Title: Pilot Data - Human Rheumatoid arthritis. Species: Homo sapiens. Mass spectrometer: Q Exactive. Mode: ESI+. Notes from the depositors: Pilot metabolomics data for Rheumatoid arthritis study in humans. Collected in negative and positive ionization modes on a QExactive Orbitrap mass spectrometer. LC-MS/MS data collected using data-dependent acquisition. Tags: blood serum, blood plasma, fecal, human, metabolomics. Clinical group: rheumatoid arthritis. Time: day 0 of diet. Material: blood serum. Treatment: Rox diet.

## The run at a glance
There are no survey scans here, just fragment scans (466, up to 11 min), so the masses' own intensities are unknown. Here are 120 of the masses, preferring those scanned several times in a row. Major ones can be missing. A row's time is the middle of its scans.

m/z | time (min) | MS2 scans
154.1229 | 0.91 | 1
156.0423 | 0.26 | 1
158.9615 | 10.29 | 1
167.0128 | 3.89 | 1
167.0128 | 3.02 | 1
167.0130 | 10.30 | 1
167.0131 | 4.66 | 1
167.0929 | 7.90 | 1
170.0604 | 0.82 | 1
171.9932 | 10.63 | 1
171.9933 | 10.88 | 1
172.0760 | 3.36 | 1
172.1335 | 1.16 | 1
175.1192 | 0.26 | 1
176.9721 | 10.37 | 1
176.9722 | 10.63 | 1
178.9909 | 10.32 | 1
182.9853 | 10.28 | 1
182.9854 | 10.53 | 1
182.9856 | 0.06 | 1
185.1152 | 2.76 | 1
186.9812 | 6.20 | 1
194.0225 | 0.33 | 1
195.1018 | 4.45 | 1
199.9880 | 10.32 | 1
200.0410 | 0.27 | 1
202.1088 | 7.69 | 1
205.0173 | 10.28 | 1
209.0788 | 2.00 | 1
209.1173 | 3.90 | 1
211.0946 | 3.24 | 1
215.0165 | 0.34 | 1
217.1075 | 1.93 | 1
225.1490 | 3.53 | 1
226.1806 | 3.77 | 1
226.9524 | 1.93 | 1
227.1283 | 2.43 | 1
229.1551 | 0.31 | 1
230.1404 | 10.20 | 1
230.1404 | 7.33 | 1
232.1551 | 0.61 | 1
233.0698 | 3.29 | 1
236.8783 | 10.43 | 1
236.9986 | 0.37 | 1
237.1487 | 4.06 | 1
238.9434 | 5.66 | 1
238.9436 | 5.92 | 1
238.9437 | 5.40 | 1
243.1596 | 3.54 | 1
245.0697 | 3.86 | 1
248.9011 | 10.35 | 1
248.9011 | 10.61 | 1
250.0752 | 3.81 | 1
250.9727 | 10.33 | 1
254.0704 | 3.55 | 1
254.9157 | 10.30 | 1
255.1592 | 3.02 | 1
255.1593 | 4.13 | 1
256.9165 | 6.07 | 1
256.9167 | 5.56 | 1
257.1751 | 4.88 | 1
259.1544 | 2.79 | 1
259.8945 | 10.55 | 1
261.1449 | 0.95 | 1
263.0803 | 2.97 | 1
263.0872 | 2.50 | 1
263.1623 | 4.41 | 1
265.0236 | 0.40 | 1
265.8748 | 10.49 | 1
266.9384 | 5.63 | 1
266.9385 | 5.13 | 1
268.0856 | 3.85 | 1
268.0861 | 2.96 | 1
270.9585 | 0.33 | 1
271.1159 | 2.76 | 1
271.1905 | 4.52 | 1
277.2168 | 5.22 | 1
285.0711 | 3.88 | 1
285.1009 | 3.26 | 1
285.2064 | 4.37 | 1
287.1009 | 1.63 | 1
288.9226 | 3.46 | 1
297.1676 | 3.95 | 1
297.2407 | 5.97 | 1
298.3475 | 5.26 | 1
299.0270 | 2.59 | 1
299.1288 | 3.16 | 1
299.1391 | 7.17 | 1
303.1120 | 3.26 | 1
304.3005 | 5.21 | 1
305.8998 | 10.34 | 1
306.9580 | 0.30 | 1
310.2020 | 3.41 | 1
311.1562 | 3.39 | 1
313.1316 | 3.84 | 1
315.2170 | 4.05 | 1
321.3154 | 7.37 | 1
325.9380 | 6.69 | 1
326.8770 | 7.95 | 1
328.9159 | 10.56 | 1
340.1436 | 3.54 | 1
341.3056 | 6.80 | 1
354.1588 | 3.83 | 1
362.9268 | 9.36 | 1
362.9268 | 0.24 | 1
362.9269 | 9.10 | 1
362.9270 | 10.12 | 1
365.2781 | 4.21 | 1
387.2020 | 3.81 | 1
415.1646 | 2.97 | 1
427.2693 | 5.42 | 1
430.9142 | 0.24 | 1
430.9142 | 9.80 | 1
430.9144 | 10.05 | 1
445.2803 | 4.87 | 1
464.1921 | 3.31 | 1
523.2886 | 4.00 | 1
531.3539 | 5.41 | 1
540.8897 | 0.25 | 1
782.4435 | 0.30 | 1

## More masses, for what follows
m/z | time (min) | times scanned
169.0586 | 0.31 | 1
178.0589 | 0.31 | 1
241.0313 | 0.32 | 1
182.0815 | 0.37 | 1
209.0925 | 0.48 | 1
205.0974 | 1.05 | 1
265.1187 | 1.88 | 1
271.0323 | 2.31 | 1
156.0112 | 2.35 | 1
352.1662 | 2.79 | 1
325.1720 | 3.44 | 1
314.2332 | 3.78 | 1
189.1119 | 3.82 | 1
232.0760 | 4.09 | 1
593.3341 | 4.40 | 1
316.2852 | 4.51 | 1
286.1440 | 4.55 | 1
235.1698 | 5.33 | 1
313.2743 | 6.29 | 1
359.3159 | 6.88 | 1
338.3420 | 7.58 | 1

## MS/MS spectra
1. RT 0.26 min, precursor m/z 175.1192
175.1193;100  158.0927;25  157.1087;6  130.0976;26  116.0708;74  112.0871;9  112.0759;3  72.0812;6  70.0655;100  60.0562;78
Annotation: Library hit: Arginine; C6H14N4O2; [M+H]+; N=C(N)NCCCC(N)C(=O)O.
Peak assignments:
- 175.1193 precursor
- 158.0927 C6H12N3O2+ (loss of NH3)
- 157.1087 C6H13N4O+ (loss of H2O)
- 130.0976 C5H12N3O+ (loss of CH3NO)
- 116.0708 C5H10NO2+ (*CCCC(N)C(=O)O)
- 112.0871 C5H10N3+ (loss of CH5NO2)
- 72.0812 C4H10N+ (loss of C2H5N3O2)
- 70.0655 C4H8N+ (loss of C2H7N3O2)

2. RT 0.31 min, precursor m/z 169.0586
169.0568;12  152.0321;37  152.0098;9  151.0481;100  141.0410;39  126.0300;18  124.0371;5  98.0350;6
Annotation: Likely Glutamine, NC(=O)CCC(N)C(=O)O (C5H10N2O3, [M+Na]+). Class: Carboxylic acids and derivatives.
Structure candidates for C5H10N2O3 [M+Na]+, most likely first:
- Glutamine, NC(=O)CCC(N)C(=O)O, p=0.84
- none of these, p=0.16
Peak assignments:
- 169.0568 precursor
- 152.0321 C5H7NNaO3+ (loss of NH3)
- 151.0481 C5H8N2NaO2+ (loss of H2O)
- 124.0371 C4H7NNaO2+ (loss of CH3NO)

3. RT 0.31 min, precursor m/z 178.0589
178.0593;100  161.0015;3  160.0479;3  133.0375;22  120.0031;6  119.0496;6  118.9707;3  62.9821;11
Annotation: Best structure, with high confidence: histidine, NC(Cc1c[nH]cn1)C(=O)O (C6H9N3O2, [M+Na]+).

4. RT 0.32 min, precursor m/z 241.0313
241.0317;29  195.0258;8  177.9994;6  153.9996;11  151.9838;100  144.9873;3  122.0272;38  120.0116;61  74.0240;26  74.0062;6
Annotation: [M+H]+, C6H12N2O4S2, NC(CSSCC(N)C(=O)O)C(=O)O, Cystine [level 2].
Peak assignments:
- 241.0317 precursor
- 195.0258 C5H11N2O2S2+ (loss of CH2O2)
- 177.9994 C5H8NO2S2+ (loss of CH5NO2)
- 153.9996 C3H8NO2S2+ (loss of C3H5NO2)
- 151.9838 C3H6NO2S2+ (loss of C3H7NO2)
- 122.0272 C3H8NO2S+ (loss of C3H5NO2S)
- 120.0116 C3H6NO2S+ (loss of C3H7NO2S)
- 74.0240 C2H4NO2+ (loss of C4H9NO2S2)
- 74.0062 C2H4NS+ (loss of C4H9NO4S)

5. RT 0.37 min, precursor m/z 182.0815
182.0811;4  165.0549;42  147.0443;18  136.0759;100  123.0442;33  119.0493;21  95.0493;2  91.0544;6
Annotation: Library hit: Tyrosine; C9H11NO3; [M+H]+; NC(Cc1ccc(O)cc1)C(=O)O.
Peak assignments:
- 182.0811 precursor
- 165.0549 C9H9O3+ (loss of NH3)
- 147.0443 C9H7O2+ (loss of H2O + NH3)
- 136.0759 C8H10NO+ (loss of CH2O2)
- 123.0442 C7H7O2+ (loss of C2H5NO)
- 119.0493 C8H7O+ (loss of CH5NO2)
- 95.0493 C6H7O+ (loss of C3H5NO2)
- 91.0544 C7H7+ (loss of C2H5NO3)

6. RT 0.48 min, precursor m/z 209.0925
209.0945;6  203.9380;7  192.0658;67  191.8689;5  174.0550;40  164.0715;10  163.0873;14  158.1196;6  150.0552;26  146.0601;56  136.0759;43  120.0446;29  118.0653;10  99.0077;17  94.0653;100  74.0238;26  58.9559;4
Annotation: Putatively Kynurenine (C10H12N2O3, [M+H]+): Nc1ccccc1C(=O)CC(N)C(=O)O. Belongs to Organic oxygen compounds > Organooxygen compounds.
Peak assignments:
- 209.0945 precursor
- 192.0658 C10H10NO3+ (loss of NH3)
- 174.0550 C10H8NO2+ (loss of H2O + NH3)
- 164.0715 C9H10NO2+ (loss of CH3NO)
- 163.0873 C9H11N2O+ (loss of CH2O2)
- 150.0552 C8H8NO2+ (loss of C2H5NO)
- 146.0601 C9H8NO+ (loss of CH5NO2)
- 136.0759 C8H10NO+ (*CC(=O)c1ccccc1N)
- 120.0446 C7H6NO+ (*C(=O)c1ccccc1N)
- 118.0653 C8H8N+ (loss of C2H5NO3)
- 99.0077 C4H3O3+ (loss of C6H10N2)
- 94.0653 C6H8N+ (*c1ccccc1N)
- 74.0238 C2H4NO2+ (loss of C8H9NO)

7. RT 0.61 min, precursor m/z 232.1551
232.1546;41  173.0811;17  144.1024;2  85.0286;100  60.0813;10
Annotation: C11H22NO4, seen as [M]+: CAR 4:0.
Peak assignments:
- 232.1546 precursor
- 173.0811 C8H13O4+ (loss of C3H9N)
- 144.1024 C7H14NO2+ (loss of C4H8O2)
- 85.0286 C4H5O2+ (loss of C7H17NO2)
- 60.0813 C3H10N+ (loss of C8H12O4)

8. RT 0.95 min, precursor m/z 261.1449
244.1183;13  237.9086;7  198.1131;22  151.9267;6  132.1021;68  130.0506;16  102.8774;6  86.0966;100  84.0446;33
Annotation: [M+H]+, C11H20N2O5, CC(C)CC(N=C(O)CCC(N)C(=O)O)C(=O)O, gamma-Glutamylleucine [level 2] Isomers are not excluded.
Peak assignments:
- 244.1183 C11H18NO5+ (loss of NH3)
- 198.1131 C10H16NO3+ (loss of CH5NO2)
- 132.1021 C6H14NO2+ (loss of C5H7NO3)
- 130.0506 C5H8NO3+ (loss of C6H13NO2)
- 86.0966 C5H12N+ (loss of C6H9NO5)
- 84.0446 C4H6NO+ (loss of C7H15NO4)

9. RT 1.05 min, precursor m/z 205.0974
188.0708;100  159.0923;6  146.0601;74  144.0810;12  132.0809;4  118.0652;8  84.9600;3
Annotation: C11H12N2O2, seen as [M+H]+. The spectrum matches Tryptophan, c1cccc2c(CC(N)C(=O)O)c[nH]c12 (MSI level 2). The isomer O=C(O)CNCc1c[nH]c2ccccc12 fits about as well.
Peak assignments:
- 188.0708 C11H10NO2+ (loss of NH3)
- 159.0923 C10H11N2+ (loss of CH2O2)
- 146.0601 C9H8NO+ (loss of C2H5NO)
- 144.0810 C10H10N+ (loss of CH3NO2)
- 132.0809 C9H10N+ (loss of C2H3NO2)
- 118.0652 C8H8N+ (loss of C3H5NO2)

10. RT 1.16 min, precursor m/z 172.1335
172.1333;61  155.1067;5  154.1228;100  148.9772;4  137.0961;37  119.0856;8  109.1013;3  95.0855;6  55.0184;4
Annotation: [M+H]+ of gabapentin (C9H17NO2); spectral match. NCC1(CC(=O)O)CCCCC1.
Peak assignments:
- 172.1333 precursor
- 155.1067 C9H15O2+ (loss of NH3)
- 154.1228 C9H16NO+ (loss of H2O)
- 137.0961 C9H13O+ (loss of H2O + NH3)
- 119.0856 C9H11+ (loss of 2 H2O + NH3)
- 109.1013 C8H13+ (loss of CH5NO2)
- 95.0855 C7H11+ (loss of C2H7NO2)
- 55.0184 C3H3O+ (loss of C6H15NO)

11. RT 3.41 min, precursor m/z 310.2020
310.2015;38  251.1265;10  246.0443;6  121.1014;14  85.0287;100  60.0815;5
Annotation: Level 3: CAR 10:3 | C17H27NO4 | [M+H]+. Double-bond position and branching are not determined.
Peak assignments:
- 310.2015 precursor
- 121.1014 C9H13+ (loss of C8H15NO4)
- 85.0287 C4H5O2+
- 60.0815 C3H10N+

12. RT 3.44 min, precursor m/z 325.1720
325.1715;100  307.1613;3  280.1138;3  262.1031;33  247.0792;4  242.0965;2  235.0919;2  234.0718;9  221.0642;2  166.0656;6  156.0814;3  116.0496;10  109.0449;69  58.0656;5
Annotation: Citalopram, C20H21FN2O, [M+H]+, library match (level 2). SMILES CN(C)CCCC1(c2ccc(F)cc2)OCc2cc(C#N)ccc21. Compound class: Benzenoids > Benzene and substituted derivatives.
Peak assignments:
- 325.1715 precursor
- 307.1613 C20H20FN2+ (loss of H2O)
- 280.1138 C18H15FNO+ (loss of C2H7N)
- 262.1031 C18H13FN+
- 235.0919 C17H12F+ (loss of C3H10N2O)
- 116.0496 C8H6N+
- 109.0449 C7H6F+ fluorobenzyl
- 58.0656 C3H8N+ dimethyliminium

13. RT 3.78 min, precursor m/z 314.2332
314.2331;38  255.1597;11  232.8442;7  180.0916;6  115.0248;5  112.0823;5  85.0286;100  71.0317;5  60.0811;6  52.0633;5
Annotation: [M+H]+ of CAR 10:1, C17H31NO4 (rule-based lipid annotation).
Peak assignments:
- 314.2331 precursor
- 255.1597 C14H23O4+ (loss of C3H9N)
- 85.0286 C4H5O2+
- 60.0811 C3H10N+

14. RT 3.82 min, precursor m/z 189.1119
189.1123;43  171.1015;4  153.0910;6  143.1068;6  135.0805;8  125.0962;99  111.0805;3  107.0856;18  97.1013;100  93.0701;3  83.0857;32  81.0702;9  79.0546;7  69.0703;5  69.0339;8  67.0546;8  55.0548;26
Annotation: Neutral formula C9H16O4 ([M+H]+); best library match Azelaic acid, SMILES O=C(O)CCCCCCCC(=O)O. Belongs to Fatty Acyls.
Peak assignments:
- 189.1123 precursor
- 171.1015 C9H15O3+ (loss of H2O)
- 153.0910 C9H13O2+ (loss of 2 H2O)
- 143.1068 C8H15O2+ (loss of CH2O2)
- 135.0805 C9H11O+ (loss of 3 H2O)
- 125.0962 C8H13O+ (loss of CH2O2 + H2O)
- 111.0805 C7H11O+ (loss of C2H6O3)
- 107.0856 C8H11+
- 97.1013 C7H13+ (loss of C2H4O4)
- 93.0701 C7H9+
- 83.0857 C6H11+ (loss of C3H6O4)
- 81.0702 C6H9+ (loss of C3H8O4)
- 79.0546 C6H7+
- 69.0703 C5H9+ (loss of C4H8O4)
- 69.0339 C4H5O+ (loss of C5H12O3)
- 67.0546 C5H7+ (loss of C4H10O4)
- 55.0548 C4H7+ (loss of C5H10O4)

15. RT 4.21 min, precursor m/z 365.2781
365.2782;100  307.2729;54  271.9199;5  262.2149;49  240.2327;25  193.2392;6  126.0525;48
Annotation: [M+Na]+ of C19H38N2O3: Lauramidopropyl betaine, CCCCCCCCCCCC(=O)NCCC[N+](C)(C)CC(=O)[O-], or an isomer much like it. Class: Carboxylic acids and derivatives.
Peak assignments:
- 365.2782 precursor
- 307.2729 C17H36N2NaO+ (loss of C2H2O2)
- 262.2149 C15H29NNaO+ (loss of C4H9NO2)
- 240.2327 C15H30NO+ (loss of C4H8NNaO2)
- 126.0525 C4H9NNaO2+

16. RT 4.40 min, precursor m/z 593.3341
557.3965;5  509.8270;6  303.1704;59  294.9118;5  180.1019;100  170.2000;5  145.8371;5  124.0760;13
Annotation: Tentatively Urobilinogen, CCC1=C(C)C(Cc2[nH]c(Cc3[nH]c(CC4NC(=O)C(C)=C4CC)c(C)c3CCC(=O)O)c(CCC(=O)O)c2C)NC1=O (C33H44N4O6, [M+H]+). Class: Tetrapyrroles and derivatives.
Structure candidates for C33H44N4O6 [M+H]+, most likely first:
- Urobilinogen, CCC1=C(C)C(Cc2[nH]c(Cc3[nH]c(CC4NC(=O)C(C)=C4CC)c(C)c3CCC(=O)O)c(CCC(=O)O)c2C)NC1=O, p=0.68
- CCC1=C(C)C(Cc2[nH]c(Cc3[nH]c(CC4NC(=O)C(CC)=C4C)c(C)c3CCC(=O)O)c(CCC(=O)O)c2C)NC1=O, p=0.06
- none of these, p=0.26
Peak assignments:
- 303.1704 C17H23N2O3+
- 180.1019 C10H14NO2+
- 124.0760 C7H10NO+

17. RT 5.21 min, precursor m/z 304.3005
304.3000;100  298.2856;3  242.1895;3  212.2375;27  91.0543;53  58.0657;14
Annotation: [M]+ of C21H38N: Benzododecinium, CCCCCCCCCCCC[N+](C)(C)Cc1ccccc1, or an isomer much like it. Class: Benzene and substituted derivatives.
Peak assignments:
- 304.3000 precursor
- 212.2375 C14H30N+ (loss of C7H8)
- 91.0543 C7H7+
- 58.0657 C3H8N+

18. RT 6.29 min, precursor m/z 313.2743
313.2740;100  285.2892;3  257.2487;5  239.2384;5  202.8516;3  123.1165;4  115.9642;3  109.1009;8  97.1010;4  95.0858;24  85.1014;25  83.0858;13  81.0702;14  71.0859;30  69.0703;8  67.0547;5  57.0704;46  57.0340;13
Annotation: Likely the lipid MG 16:0 (C19H38O4, [M+H-H2O]+).
Peak assignments:
- 313.2740 precursor
- 257.2487 C16H33O2+ (loss of C3H4O)
- 123.1165 C9H15+ (loss of C10H22O3)
- 109.1009 C8H13+
- 97.1010 C7H13+
- 95.0858 C7H11+
- 85.1014 C6H13+
- 83.0858 C6H11+
- 81.0702 C6H9+
- 71.0859 C5H11+
- 69.0703 C5H9+
- 67.0547 C5H7+
- 57.0704 C4H9+
- 57.0340 C3H5O+

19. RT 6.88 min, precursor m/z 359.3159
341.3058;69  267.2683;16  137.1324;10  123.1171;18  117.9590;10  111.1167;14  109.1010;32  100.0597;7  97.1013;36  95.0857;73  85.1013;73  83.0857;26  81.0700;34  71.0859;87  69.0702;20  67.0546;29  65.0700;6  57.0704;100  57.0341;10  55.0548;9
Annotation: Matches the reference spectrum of MG 18:0: C21H42O4, ion [M+H]+. The spectrum gives chain length, not branching or attachment site. Compound class: monoacylglycerol.
Peak assignments:
- 341.3058 C21H41O3+ (loss of H2O)
- 137.1324 C10H17+
- 123.1171 C9H15+
- 111.1167 C8H15+
- 109.1010 C8H13+
- 97.1013 C7H13+
- 95.0857 C7H11+
- 85.1013 C6H13+
- 83.0857 C6H11+
- 81.0700 C6H9+
- 71.0859 C5H11+
- 69.0702 C5H9+
- 67.0546 C5H7+
- 57.0704 C4H9+
- 57.0341 C3H5O+
- 55.0548 C4H7+

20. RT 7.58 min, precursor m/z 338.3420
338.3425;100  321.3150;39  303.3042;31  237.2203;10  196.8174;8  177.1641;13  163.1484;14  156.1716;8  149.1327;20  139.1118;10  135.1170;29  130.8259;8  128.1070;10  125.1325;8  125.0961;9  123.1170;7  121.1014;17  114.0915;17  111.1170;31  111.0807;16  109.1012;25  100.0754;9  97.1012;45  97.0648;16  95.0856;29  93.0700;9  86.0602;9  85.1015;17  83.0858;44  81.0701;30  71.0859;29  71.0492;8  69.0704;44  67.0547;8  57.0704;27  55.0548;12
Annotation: FA 22:1 amide, C22H43NO, [M+H]+ (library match).
Peak assignments:
- 338.3425 precursor
- 321.3150 C22H41O+ (loss of NH3)
- 303.3042 C22H39+ (loss of H2O + NH3)
- 177.1641 C13H21+
- 163.1484 C12H19+
- 149.1327 C11H17+
- 139.1118 C9H15O+ (loss of C13H29N)
- 135.1170 C10H15+
- 128.1070 C7H14NO+
- 125.1325 C9H17+
- 125.0961 C8H13O+
- 123.1170 C9H15+
- 121.1014 C9H13+
- 114.0915 C6H12NO+
- 111.1170 C8H15+
- 111.0807 C7H11O+
- 109.1012 C8H13+
- 100.0754 C5H10NO+
- 97.1012 C7H13+
- 97.0648 C6H9O+
- 95.0856 C7H11+
- 93.0700 C7H9+
- 86.0602 C4H8NO+
- 85.1015 C6H13+
- 83.0858 C6H11+
- 81.0701 C6H9+
- 71.0859 C5H11+
- 69.0704 C5H9+
- 67.0547 C5H7+
- 57.0704 C4H9+
- 55.0548 C4H7+

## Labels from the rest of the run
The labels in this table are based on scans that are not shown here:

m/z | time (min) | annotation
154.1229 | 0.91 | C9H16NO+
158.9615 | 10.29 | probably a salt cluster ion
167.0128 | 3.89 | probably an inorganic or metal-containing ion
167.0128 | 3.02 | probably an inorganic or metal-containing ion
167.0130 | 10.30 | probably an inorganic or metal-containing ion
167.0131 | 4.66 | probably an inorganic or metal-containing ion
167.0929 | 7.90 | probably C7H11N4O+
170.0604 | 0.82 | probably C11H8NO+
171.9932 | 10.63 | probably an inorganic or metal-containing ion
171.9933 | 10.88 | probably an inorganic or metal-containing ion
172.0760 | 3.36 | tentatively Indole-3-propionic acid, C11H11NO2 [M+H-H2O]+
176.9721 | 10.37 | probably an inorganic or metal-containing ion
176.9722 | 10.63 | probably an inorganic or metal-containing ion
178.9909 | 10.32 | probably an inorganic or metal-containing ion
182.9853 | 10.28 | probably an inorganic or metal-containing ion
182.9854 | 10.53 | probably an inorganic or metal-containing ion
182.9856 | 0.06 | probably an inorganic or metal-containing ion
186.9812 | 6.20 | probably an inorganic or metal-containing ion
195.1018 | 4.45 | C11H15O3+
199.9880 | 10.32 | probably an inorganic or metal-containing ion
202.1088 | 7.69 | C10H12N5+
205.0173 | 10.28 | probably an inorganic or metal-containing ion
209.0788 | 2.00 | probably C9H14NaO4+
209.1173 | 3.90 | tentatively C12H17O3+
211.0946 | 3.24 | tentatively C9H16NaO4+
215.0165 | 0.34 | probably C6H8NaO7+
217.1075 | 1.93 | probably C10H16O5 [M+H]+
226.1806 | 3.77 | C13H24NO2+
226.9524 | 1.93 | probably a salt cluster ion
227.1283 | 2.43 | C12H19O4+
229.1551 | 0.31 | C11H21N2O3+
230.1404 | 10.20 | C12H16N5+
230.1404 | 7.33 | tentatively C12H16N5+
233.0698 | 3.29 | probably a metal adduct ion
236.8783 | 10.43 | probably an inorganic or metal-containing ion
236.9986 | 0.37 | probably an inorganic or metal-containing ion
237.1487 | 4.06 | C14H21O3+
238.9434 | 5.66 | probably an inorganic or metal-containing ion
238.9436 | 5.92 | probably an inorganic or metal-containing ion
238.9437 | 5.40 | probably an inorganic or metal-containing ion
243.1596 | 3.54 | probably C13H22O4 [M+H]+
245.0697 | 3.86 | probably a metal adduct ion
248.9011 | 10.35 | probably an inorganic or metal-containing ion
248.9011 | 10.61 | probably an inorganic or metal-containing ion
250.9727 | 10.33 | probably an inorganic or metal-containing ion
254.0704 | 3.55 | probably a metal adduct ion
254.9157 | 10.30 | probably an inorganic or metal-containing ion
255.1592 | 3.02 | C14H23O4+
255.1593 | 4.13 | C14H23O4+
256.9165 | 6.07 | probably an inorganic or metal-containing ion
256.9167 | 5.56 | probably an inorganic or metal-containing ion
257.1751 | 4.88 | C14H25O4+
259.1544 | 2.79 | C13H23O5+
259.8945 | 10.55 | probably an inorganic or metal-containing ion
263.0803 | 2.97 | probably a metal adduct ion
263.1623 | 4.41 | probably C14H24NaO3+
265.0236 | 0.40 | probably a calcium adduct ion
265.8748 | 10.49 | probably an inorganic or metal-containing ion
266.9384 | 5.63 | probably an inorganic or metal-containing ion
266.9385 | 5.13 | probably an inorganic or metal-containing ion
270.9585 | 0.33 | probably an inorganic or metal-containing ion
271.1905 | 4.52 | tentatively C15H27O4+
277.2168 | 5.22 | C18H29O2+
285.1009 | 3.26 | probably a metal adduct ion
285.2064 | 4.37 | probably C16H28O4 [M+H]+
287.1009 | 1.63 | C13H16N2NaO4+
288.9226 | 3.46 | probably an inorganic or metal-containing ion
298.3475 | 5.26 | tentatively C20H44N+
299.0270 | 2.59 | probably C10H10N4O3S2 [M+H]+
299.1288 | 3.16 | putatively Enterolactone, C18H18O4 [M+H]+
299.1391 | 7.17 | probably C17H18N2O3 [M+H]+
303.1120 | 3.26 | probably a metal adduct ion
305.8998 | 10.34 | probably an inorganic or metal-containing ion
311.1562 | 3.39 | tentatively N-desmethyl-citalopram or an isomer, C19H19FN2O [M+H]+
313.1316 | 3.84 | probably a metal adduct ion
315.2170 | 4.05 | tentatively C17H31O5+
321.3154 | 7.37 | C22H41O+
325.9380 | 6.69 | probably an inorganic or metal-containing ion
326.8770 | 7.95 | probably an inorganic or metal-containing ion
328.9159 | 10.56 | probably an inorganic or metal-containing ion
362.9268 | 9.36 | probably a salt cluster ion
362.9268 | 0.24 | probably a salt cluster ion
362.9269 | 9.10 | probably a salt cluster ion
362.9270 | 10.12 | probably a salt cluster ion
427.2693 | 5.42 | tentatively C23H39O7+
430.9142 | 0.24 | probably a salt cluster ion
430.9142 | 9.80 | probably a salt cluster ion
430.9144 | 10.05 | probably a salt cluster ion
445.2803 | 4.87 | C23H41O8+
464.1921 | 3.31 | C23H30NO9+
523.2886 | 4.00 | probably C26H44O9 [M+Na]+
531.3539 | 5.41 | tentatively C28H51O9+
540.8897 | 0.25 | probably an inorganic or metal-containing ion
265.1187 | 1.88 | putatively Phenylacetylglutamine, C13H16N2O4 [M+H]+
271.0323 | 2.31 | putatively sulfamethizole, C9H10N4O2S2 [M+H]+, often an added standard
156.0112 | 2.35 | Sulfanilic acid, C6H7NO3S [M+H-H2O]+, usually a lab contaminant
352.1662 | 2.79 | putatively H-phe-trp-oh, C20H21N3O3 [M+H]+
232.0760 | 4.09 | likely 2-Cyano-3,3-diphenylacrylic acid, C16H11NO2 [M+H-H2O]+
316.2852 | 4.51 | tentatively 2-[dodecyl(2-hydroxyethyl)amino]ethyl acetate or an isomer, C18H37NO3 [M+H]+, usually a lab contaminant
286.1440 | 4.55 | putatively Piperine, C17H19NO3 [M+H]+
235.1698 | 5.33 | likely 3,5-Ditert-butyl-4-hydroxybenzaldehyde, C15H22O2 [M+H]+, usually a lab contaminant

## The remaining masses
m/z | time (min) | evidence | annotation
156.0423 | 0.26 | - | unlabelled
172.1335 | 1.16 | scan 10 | putatively gabapentin, C9H17NO2 [M+H]+
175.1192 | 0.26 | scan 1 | putatively Arginine, C6H14N4O2 [M+H]+
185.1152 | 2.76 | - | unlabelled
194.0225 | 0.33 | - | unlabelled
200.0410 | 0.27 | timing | probably [M+2Na-H]+ of the molecule that gives 178.0589 (likely histidine)
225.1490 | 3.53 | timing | probably [M+H-H2O]+ of the molecule that gives 243.1596 (C13H22O4)
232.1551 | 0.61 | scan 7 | putatively CAR 4:0, C11H22NO4 [M]+
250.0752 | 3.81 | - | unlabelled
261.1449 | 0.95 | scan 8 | putatively gamma-Glutamylleucine or an isomer, C11H20N2O5 [M+H]+
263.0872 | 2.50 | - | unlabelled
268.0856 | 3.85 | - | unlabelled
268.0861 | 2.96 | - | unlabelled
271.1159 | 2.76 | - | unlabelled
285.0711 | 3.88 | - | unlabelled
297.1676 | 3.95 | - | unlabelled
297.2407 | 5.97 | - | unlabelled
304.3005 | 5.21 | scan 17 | Benzododecinium or an isomer, C21H38N [M]+, usually a lab contaminant
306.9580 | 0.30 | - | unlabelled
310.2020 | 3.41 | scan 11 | CAR 10:3, C17H27NO4 [M+H]+
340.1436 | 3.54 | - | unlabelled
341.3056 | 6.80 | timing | probably [M+H-H2O]+ of the molecule that gives 359.3159 (putatively MG 18:0)
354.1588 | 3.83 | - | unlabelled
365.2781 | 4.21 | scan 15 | Lauramidopropyl betaine or an isomer, C19H38N2O3 [M+Na]+, usually a lab contaminant
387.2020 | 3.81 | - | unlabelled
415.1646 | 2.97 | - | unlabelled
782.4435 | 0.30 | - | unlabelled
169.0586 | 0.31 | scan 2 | likely Glutamine, C5H10N2O3 [M+Na]+
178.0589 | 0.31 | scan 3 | likely histidine, C6H9N3O2 [M+Na]+
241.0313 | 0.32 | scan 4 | putatively Cystine, C6H12N2O4S2 [M+H]+
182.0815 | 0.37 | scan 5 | putatively Tyrosine, C9H11NO3 [M+H]+
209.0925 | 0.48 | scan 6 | putatively Kynurenine, C10H12N2O3 [M+H]+
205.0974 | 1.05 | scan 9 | putatively Tryptophan or an isomer, C11H12N2O2 [M+H]+
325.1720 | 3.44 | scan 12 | putatively Citalopram, C20H21FN2O [M+H]+
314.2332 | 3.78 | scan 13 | CAR 10:1, C17H31NO4 [M+H]+
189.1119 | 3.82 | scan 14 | putatively Azelaic acid, C9H16O4 [M+H]+
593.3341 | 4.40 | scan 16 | tentatively Urobilinogen, C33H44N4O6 [M+H]+
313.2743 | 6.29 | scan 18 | likely MG 16:0, C19H38O4 [M+H-H2O]+
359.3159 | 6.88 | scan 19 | putatively MG 18:0, C21H42O4 [M+H]+
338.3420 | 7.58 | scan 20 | putatively FA 22:1 amide, C22H43NO [M+H]+, usually a lab contaminant

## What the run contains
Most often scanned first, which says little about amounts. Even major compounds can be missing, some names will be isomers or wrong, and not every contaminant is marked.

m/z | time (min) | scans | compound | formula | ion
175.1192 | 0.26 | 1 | putatively Arginine | C6H14N4O2 | [M+H]+
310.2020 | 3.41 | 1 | CAR 10:3 | C17H27NO4 | [M+H]+
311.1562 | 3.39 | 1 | tentatively N-desmethyl-citalopram or an isomer | C19H19FN2O | [M+H]+
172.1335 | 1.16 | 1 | putatively gabapentin | C9H17NO2 | [M+H]+
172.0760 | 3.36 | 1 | tentatively Indole-3-propionic acid | C11H11NO2 | [M+H-H2O]+
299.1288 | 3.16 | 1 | putatively Enterolactone | C18H18O4 | [M+H]+
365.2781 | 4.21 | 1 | Lauramidopropyl betaine or an isomer, usually a lab contaminant | C19H38N2O3 | [M+Na]+
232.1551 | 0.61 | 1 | putatively CAR 4:0 | C11H22NO4 | [M]+
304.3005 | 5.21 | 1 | Benzododecinium or an isomer, usually a lab contaminant | C21H38N | [M]+
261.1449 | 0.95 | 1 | putatively gamma-Glutamylleucine or an isomer | C11H20N2O5 | [M+H]+
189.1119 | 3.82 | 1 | putatively Azelaic acid | C9H16O4 | [M+H]+
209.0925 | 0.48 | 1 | putatively Kynurenine | C10H12N2O3 | [M+H]+
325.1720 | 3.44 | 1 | putatively Citalopram | C20H21FN2O | [M+H]+
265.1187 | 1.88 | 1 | putatively Phenylacetylglutamine | C13H16N2O4 | [M+H]+
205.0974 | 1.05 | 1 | putatively Tryptophan or an isomer | C11H12N2O2 | [M+H]+
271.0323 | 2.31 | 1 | putatively sulfamethizole, often an added standard | C9H10N4O2S2 | [M+H]+
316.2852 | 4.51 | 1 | tentatively 2-[dodecyl(2-hydroxyethyl)amino]ethyl acetate or an isomer, usually a lab contaminant | C18H37NO3 | [M+H]+
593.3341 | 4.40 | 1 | tentatively Urobilinogen | C33H44N4O6 | [M+H]+
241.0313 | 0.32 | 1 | putatively Cystine | C6H12N2O4S2 | [M+H]+
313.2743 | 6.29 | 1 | likely MG 16:0 | C19H38O4 | [M+H-H2O]+
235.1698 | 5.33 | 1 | likely 3,5-Ditert-butyl-4-hydroxybenzaldehyde, usually a lab contaminant | C15H22O2 | [M+H]+
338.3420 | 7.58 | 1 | putatively FA 22:1 amide, usually a lab contaminant | C22H43NO | [M+H]+
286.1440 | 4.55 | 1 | putatively Piperine | C17H19NO3 | [M+H]+
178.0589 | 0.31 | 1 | likely histidine | C6H9N3O2 | [M+Na]+
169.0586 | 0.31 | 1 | likely Glutamine | C5H10N2O3 | [M+Na]+
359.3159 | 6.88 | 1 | putatively MG 18:0 | C21H42O4 | [M+H]+
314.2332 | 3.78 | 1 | CAR 10:1 | C17H31NO4 | [M+H]+
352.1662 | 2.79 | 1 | putatively H-phe-trp-oh | C20H21N3O3 | [M+H]+
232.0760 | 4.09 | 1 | likely 2-Cyano-3,3-diphenylacrylic acid | C16H11NO2 | [M+H-H2O]+
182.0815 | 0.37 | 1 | putatively Tyrosine | C9H11NO3 | [M+H]+
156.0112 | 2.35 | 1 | Sulfanilic acid, usually a lab contaminant | C6H7NO3S | [M+H-H2O]+